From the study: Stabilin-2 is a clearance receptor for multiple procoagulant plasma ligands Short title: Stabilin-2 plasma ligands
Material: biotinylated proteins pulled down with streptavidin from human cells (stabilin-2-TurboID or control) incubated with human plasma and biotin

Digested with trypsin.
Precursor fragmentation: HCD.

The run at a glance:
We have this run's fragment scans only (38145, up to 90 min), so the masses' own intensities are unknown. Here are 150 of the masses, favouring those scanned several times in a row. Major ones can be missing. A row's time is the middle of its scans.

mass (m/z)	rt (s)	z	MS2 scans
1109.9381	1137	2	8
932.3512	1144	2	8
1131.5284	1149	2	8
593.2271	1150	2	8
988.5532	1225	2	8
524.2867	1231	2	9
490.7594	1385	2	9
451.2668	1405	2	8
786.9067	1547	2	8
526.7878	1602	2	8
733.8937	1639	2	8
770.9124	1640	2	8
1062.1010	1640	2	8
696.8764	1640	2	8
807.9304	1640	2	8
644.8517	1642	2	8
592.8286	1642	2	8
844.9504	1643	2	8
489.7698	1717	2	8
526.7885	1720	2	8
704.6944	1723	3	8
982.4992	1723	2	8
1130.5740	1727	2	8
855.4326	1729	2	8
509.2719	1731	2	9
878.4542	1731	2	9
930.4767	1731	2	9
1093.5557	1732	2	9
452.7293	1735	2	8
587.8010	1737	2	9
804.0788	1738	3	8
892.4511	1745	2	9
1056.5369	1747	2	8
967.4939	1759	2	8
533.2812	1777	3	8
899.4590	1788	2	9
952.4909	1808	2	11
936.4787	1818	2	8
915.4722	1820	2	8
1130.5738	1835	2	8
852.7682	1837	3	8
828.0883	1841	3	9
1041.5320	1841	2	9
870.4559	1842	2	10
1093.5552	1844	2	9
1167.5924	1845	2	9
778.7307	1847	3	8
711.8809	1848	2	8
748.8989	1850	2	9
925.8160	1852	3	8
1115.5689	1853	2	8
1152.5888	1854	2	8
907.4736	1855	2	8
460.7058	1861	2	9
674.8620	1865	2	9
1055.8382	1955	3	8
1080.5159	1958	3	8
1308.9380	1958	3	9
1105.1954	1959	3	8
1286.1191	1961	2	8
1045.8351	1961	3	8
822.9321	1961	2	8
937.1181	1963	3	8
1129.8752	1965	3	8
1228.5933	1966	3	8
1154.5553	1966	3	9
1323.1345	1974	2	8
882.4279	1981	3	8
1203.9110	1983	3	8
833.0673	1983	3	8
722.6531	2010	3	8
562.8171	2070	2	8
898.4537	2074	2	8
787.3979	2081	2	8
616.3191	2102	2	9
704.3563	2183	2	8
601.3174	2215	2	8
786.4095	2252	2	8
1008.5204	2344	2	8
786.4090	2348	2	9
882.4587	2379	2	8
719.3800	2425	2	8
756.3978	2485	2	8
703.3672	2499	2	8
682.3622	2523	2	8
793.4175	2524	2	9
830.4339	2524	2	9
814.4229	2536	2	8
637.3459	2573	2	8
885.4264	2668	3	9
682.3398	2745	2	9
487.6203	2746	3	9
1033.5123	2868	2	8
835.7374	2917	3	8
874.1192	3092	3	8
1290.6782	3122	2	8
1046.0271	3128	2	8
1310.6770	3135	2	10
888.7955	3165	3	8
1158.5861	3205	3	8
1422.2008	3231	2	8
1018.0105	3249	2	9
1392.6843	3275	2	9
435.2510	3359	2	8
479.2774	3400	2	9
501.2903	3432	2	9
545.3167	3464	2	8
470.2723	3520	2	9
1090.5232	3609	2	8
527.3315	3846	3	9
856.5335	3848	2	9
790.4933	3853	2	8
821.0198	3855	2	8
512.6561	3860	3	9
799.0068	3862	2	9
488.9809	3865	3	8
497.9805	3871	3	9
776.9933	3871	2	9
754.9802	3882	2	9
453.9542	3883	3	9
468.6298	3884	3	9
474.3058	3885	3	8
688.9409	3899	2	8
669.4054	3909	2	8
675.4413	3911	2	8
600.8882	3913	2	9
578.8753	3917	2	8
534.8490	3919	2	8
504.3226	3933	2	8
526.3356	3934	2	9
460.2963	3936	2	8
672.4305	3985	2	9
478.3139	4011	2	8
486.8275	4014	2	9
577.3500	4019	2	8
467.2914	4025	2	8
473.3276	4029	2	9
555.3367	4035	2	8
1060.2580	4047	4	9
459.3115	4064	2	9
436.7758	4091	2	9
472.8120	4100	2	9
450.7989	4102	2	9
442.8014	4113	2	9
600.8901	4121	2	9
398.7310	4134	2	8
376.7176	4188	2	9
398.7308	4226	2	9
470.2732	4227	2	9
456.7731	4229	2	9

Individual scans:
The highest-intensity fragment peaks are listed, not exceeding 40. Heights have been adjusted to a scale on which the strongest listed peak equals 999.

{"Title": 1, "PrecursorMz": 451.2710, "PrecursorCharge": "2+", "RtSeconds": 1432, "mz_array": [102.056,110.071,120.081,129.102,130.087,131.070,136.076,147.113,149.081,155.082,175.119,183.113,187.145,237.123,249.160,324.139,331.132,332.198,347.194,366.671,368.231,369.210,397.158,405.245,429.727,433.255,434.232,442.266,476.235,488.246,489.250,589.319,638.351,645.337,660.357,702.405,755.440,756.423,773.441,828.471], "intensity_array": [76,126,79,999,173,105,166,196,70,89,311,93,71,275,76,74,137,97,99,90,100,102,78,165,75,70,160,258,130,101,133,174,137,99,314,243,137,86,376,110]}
Marked peaks: 102.056: immonium E, 129.102: y1-H2O, 130.087: y1-NH3, 147.113: y1, 183.113: b2-NH3, 347.194: y3, 369.210: b7-H2O++, 442.266: precursor-H2O++, 476.235: y4, 589.319: y5, 702.405: y6, 773.441: y7
Peptide: KALIEAEK
Confidence: almost certain, 99%
Protein: Erlin-2 (ERLIN2, O94905)

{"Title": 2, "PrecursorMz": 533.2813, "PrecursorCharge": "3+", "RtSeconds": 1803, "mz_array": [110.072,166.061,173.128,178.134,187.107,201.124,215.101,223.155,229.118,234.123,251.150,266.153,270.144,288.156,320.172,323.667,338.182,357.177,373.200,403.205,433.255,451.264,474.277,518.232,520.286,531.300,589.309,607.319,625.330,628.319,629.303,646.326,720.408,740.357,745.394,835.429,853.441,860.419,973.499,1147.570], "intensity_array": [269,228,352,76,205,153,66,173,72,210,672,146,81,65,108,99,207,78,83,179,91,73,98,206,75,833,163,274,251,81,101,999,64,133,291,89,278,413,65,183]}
Marked peaks: 110.072: immonium H, 173.128: int SI-CO, 187.107: int DV-CO, 201.124: int SI, 215.101: int DV, 223.155: a2, 229.118: int ID, 251.150: b2, 266.153: y5++, 270.144: int SIS-H2O, 288.156: int SIS, 320.172: b3-H2O, 323.667: y6++, 338.182: b3, 373.200: y7++, 433.255: b4-H2O, 451.264: b4, 474.277: y4, 520.286: b5-H2O, 531.300: y5, 607.319: b6-H2O, 625.330: b6, 629.303: y6-NH3, 646.326: y6, 720.408: b7-H2O, 745.394: y7, 835.429: b8-H2O, 853.441: b8, 860.419: y8, 973.499: y9, 1147.570: y11
Peptide: LHSISSIDVN[+0.9840]GGNRK
Confidence: almost certain, 99%
Protein: Low-density lipoprotein receptor (LDLR, P01130)

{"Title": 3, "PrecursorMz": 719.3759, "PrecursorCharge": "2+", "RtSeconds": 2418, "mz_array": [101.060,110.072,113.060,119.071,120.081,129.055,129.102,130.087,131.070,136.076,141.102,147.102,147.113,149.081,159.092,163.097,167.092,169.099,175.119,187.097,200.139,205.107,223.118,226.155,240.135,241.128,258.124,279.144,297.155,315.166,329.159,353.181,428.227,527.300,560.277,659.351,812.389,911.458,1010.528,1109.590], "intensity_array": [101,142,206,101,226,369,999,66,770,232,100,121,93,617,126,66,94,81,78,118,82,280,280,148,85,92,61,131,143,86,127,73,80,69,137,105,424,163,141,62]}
Marked peaks: 159.092: immonium W, 175.119: y1, 258.124: b2, 329.159: b3, 428.227: b4, 527.300: b5, 812.389: y7, 911.458: y8, 1010.528: y9, 1109.590: y10
Peptide: WAAVVVPPGEEQR
Confidence: almost certain, 99%
Protein: HLA class I histocompatibility antigen, alpha chain F (HLA-F, P30511)

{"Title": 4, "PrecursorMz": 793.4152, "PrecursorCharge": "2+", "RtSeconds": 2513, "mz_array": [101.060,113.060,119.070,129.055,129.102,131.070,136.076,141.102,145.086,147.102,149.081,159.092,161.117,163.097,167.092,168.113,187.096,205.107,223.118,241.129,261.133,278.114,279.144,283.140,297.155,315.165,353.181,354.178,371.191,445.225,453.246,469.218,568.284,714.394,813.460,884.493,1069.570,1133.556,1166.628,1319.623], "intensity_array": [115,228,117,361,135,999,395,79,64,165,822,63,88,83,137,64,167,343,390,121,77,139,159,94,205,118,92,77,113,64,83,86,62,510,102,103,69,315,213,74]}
Marked peaks: 129.102: y1-H2O, 136.076: immonium Y, 159.092: immonium W, 714.394: y6, 813.460: y7, 884.493: y8, 1069.570: y10, 1166.628: y11
Peptide: AAYNPGQAVPWNAVK
Confidence: highly likely, 90%
Protein: Cell cycle and apoptosis regulator protein 2 (CCAR2, Q8N163)

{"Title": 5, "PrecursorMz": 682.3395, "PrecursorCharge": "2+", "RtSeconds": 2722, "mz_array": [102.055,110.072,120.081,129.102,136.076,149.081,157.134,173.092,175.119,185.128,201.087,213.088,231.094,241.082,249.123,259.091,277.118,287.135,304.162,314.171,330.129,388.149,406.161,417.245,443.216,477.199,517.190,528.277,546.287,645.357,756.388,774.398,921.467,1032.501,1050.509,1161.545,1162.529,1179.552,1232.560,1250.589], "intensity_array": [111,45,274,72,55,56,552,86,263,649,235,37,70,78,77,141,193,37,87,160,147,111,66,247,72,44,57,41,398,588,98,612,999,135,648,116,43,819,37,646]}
Marked peaks: 102.055: immonium E, 120.081: immonium F, 157.134: a2, 173.092: int AE-CO, 175.119: y1, 185.128: b2, 201.087: int AE, 241.082: int EE-H2O, 249.123: int EF-CO, 259.091: int EE, 277.118: int EF, 287.135: y2-NH3, 304.162: y2, 314.171: b3, 330.129: int AEE, 388.149: int EEF-H2O, 406.161: int EEF, 417.245: y3, 443.216: b4, 477.199: int AEEF, 528.277: y4-H2O, 546.287: y4, 645.357: y5, 756.388: y6-H2O, 774.398: y6, 921.467: y7, 1032.501: y8-H2O, 1050.509: y8, 1161.545: y9-H2O, 1162.529: y9-NH3, 1179.552: y9, 1250.589: y10
Peptide: IAEEFEVELER
Confidence: almost certain, 99%
Protein: Pyruvate carboxylase, mitochondrial (PC, P11498)

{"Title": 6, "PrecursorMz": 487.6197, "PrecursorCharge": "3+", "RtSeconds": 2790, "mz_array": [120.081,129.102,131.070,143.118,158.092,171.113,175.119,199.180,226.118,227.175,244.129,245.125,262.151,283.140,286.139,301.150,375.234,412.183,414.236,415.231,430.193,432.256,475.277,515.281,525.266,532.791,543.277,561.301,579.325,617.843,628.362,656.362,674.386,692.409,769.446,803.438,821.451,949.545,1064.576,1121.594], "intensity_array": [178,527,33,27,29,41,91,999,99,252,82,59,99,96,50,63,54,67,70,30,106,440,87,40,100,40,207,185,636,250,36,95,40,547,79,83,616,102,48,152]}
Marked peaks: 120.081: immonium F, 143.118: int IG-CO, 158.092: y1-NH3, 171.113: int IG, 175.119: y1, 199.180: a2, 227.175: b2, 244.129: int DK, 245.125: y2-NH3, 262.151: y2, 286.139: int IGD, 301.150: int GDK, 375.234: y3, 414.236: int IGDK, 415.231: y4-NH3, 430.193: int GDKE, 432.256: y4, 475.277: y8++, 532.791: y9++, 561.301: y10++, 579.325: y5, 617.843: y11++, 674.386: y12++, 692.409: y6, 769.446: b7, 803.438: y7-H2O, 821.451: y7, 949.545: y8, 1064.576: y9, 1121.594: y10
Peptide: LIIGDKEIFGISR
Confidence: almost certain, 99%
Protein: Bifunctional ligase/repressor BirA (birA, P06709, Escherichia coli), a common contaminant

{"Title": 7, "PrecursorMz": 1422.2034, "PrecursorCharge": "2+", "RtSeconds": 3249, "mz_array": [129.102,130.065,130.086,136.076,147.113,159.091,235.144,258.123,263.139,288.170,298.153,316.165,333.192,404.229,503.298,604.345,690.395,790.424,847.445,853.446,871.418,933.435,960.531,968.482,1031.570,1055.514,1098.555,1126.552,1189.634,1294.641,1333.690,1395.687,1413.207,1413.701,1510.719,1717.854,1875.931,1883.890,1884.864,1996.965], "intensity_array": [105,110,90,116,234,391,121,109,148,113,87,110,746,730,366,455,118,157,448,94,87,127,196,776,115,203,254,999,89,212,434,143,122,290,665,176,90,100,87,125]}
Marked peaks: 129.102: y1-H2O, 130.086: y1-NH3, 136.076: immonium Y, 147.113: y1, 159.091: immonium W, 235.144: a2, 258.123: int AW, 263.139: b2, 316.165: y2-NH3, 333.192: y2, 404.229: y3, 503.298: y4, 604.345: y5, 690.395: b6, 790.424: y6, 847.445: y7, 933.435: b19-H2O++, 960.531: y8, 968.482: b8, 1031.570: y9, 1055.514: b9, 1098.555: a10, 1126.552: b10, 1189.634: y11, 1294.641: b12, 1333.690: y13, 1395.687: b13, 1413.207: precursor-H2O++, 1413.701: precursor-NH3++, 1510.719: b14, 1717.854: y17, 1875.931: y19, 1883.890: b19, 1996.965: b20
Peptide: YVLTGRYDSAPATDGSGTALGWTVAWK
Confidence: almost certain, 99%
Protein: Streptavidin (P22629, Streptomyces avidinii), a common contaminant

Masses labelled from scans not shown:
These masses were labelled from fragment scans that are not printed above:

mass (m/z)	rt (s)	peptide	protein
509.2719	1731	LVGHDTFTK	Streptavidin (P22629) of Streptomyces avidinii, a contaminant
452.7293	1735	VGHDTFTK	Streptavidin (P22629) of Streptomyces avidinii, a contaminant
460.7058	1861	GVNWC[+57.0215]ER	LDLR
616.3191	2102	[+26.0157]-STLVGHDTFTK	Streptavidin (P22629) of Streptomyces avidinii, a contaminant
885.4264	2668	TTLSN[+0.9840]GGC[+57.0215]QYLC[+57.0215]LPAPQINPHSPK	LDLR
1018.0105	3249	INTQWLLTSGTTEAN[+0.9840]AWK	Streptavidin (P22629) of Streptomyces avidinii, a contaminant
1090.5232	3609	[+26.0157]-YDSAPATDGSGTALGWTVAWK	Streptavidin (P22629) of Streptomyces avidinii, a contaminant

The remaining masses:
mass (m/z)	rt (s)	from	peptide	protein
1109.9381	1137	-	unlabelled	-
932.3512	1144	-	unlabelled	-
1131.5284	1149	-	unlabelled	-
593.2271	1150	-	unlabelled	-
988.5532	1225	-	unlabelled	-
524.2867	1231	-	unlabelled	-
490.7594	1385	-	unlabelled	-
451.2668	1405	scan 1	KALIEAEK	ERLIN2
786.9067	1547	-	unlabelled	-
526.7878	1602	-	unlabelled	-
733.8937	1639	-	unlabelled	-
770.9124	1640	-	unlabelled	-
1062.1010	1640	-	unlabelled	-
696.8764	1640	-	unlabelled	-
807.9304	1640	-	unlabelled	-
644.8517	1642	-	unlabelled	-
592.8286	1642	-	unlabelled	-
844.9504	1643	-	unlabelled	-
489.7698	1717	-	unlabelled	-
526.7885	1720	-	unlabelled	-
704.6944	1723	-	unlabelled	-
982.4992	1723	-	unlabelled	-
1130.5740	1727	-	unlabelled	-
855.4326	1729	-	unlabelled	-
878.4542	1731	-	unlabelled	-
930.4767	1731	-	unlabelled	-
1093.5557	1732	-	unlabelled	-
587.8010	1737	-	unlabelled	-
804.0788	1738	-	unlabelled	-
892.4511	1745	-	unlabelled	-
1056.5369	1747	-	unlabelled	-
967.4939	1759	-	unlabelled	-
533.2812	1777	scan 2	LHSISSIDVN[+0.9840]GGNRK	LDLR
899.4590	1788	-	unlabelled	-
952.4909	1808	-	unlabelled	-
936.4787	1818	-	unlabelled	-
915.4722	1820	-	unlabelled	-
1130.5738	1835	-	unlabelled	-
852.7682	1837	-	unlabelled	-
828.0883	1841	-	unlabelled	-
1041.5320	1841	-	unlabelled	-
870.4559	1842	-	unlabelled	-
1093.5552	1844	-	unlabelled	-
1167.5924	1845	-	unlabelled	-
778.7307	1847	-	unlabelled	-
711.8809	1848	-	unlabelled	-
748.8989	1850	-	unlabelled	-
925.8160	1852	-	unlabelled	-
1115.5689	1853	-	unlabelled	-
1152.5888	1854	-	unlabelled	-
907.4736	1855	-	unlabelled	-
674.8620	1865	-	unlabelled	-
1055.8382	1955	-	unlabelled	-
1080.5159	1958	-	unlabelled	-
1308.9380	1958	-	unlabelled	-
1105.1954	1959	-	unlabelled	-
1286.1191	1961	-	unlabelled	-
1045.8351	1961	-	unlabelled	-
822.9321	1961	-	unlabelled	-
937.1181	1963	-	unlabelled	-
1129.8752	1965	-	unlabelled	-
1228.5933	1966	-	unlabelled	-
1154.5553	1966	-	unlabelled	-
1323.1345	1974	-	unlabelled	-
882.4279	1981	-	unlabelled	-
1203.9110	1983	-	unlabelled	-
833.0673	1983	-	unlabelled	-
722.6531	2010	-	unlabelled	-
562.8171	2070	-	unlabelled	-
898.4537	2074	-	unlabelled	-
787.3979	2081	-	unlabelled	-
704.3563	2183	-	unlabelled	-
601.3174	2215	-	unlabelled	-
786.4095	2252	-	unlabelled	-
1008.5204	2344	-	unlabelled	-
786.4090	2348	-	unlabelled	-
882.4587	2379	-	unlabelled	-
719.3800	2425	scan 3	WAAVVVPPGEEQR	HLA-F
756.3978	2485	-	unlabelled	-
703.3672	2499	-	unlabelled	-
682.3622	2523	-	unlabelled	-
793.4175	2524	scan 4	AAYNPGQAVPWNAVK	CCAR2
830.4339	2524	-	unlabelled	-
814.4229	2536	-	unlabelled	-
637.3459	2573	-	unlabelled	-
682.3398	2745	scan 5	IAEEFEVELER	PC
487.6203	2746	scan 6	LIIGDKEIFGISR	birA of Escherichia coli, a contaminant
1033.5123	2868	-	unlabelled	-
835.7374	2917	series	probably an ethoxylated polymer, one of a series 44.026 Da apart in neutral mass	-
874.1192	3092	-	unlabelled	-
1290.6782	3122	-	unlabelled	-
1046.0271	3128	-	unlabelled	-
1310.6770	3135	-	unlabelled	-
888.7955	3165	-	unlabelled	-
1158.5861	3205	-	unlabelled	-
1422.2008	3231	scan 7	YVLTGRYDSAPATDGSGTALGWTVAWK	Streptavidin (P22629) of Streptomyces avidinii, a contaminant
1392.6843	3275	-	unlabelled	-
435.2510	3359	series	probably an ethoxylated polymer, one of a series 44.026 Da apart in neutral mass	-
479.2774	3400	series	probably an ethoxylated polymer, one of a series 44.026 Da apart in neutral mass	-
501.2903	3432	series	probably an ethoxylated polymer, one of a series 44.026 Da apart in neutral mass	-
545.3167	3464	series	probably an ethoxylated polymer, one of a series 44.026 Da apart in neutral mass	-
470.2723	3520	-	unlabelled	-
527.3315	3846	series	probably an ethoxylated polymer, one of a series 44.026 Da apart in neutral mass	-
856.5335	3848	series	probably an ethoxylated polymer, one of a series 44.026 Da apart in neutral mass	-
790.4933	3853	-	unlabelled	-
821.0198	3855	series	probably an ethoxylated polymer, one of a series 44.026 Da apart in neutral mass	-
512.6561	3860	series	probably an ethoxylated polymer, one of a series 44.026 Da apart in neutral mass	-
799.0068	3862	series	probably an ethoxylated polymer, one of a series 44.026 Da apart in neutral mass	-
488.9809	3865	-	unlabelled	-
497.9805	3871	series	probably an ethoxylated polymer, one of a series 44.026 Da apart in neutral mass	-
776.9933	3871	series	probably an ethoxylated polymer, one of a series 44.026 Da apart in neutral mass	-
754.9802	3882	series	probably an ethoxylated polymer, one of a series 44.026 Da apart in neutral mass	-
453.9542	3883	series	probably an ethoxylated polymer, one of a series 44.026 Da apart in neutral mass	-
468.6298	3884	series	probably an ethoxylated polymer, one of a series 44.026 Da apart in neutral mass	-
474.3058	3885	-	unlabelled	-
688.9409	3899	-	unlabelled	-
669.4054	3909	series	probably an ethoxylated polymer, one of a series 44.026 Da apart in neutral mass	-
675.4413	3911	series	probably an ethoxylated polymer, one of a series 44.026 Da apart in neutral mass	-
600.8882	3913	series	probably an ethoxylated polymer, one of a series 44.026 Da apart in neutral mass	-
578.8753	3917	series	probably an ethoxylated polymer, one of a series 44.026 Da apart in neutral mass	-
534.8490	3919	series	probably an ethoxylated polymer, one of a series 44.026 Da apart in neutral mass	-
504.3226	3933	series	probably an ethoxylated polymer, one of a series 44.026 Da apart in neutral mass	-
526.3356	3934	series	probably an ethoxylated polymer, one of a series 44.026 Da apart in neutral mass	-
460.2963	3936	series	probably an ethoxylated polymer, one of a series 44.026 Da apart in neutral mass	-
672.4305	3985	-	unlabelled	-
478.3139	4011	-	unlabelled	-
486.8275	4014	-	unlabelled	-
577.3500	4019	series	probably an ethoxylated polymer, one of a series 44.026 Da apart in neutral mass	-
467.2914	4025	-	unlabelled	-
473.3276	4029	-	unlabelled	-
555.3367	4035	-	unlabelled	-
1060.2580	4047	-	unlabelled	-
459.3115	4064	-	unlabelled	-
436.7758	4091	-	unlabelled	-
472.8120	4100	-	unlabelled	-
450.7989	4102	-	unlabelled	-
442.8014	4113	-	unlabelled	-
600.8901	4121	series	probably an ethoxylated polymer, one of a series 44.026 Da apart in neutral mass	-
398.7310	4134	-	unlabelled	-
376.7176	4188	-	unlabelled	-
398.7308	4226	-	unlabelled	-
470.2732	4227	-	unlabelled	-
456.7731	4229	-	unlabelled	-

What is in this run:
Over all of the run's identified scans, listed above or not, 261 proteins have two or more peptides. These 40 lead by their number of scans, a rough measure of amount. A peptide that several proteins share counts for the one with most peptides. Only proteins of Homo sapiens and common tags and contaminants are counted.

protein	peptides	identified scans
Streptavidin (P22629, Streptomyces avidinii), a common contaminant	73	1432
Low-density lipoprotein receptor (LDLR, P01130)	89	525
Pyruvate carboxylase, mitochondrial (PC, P11498)	96	380
Apolipoprotein B-100 (APOB, P04114)	215	354
Acetyl-CoA carboxylase 1 (ACACA, Q13085)	161	349
Transport and Golgi organization protein 1 homolog (MIA3, Q5JRA6)	99	186
Bifunctional ligase/repressor BirA (birA, P06709, Escherichia coli), a common contaminant	26	181
UDP-glucose:glycoprotein glucosyltransferase 1 (UGGT1, Q9NYU2)	87	176
Propionyl-CoA carboxylase alpha chain, mitochondrial (PCCA, P05165)	63	157
Protein O-mannosyl-transferase TMTC3 (TMTC3, Q6ZXV5)	46	155
Histone H1.4 (H1-4, P10412)	30	148
Neutral alpha-glucosidase AB (GANAB, Q14697)	50	131
Methylcrotonoyl-CoA carboxylase subunit alpha, mitochondrial (MCCC1, Q96RQ3)	41	129
Endoplasmin (HSP90B1, P14625)	58	125
T-complex protein 1 subunit theta (CCT8, P50990)	54	125
Alpha-2-macroglobulin receptor-associated protein (LRPAP1, P30533)	40	115
Endoplasmic reticulum chaperone BiP (HSPA5, P11021)	51	91
DnaJ homolog subfamily C member 10 (DNAJC10, Q8IXB1)	40	68
UDP-glucose:glycoprotein glucosyltransferase 2 (UGGT2, Q9NYU1)	47	57
Nucleobindin-2 (NUCB2, P80303)	30	52
Protein SON (SON, P18583)	35	49
ERO1-like protein alpha (ERO1A, Q96HE7)	28	49
Nucleobindin-1 (NUCB1, Q02818)	30	47
Treacle protein (TCOF1, Q13428)	29	47
Peroxiredoxin-4 (PRDX4, Q13162)	19	46
E3 ubiquitin-protein ligase RBBP6 (RBBP6, Q7Z6E9)	33	44
Serine/arginine repetitive matrix protein 2 (SRRM2, Q9UQ35)	33	41
D-glucuronyl C5-epimerase (GLCE, O94923)	27	41
Hypoxia up-regulated protein 1 (HYOU1, Q9Y4L1)	30	40
Laminin subunit beta-2 (LAMB2, P55268)	33	37
Keratin, type II cytoskeletal 1 (KRT1, P04264), a common contaminant	30	37
GPI ethanolamine phosphate transferase 3, catalytic subunit (PIGO, Q8TEQ8)	26	36
Trypsin (P00761, Sus scrofa), a common contaminant	7	36
Protein disulfide-isomerase (P4HB, P07237)	26	35
Laminin subunit beta-1 (LAMB1, P07942)	30	34
Endoplasmic reticulum lectin 1 (ERLEC1, Q96DZ1)	24	33
VIP36-like protein (LMAN2L, Q9H0V9)	16	32
A disintegrin and metalloproteinase with thrombospondin motifs 1 (ADAMTS1, Q9UHI8)	21	31
Nucleotide exchange factor SIL1 (SIL1, Q9H173)	21	31
Protein disulfide-isomerase A3 (PDIA3, P30101)	24	30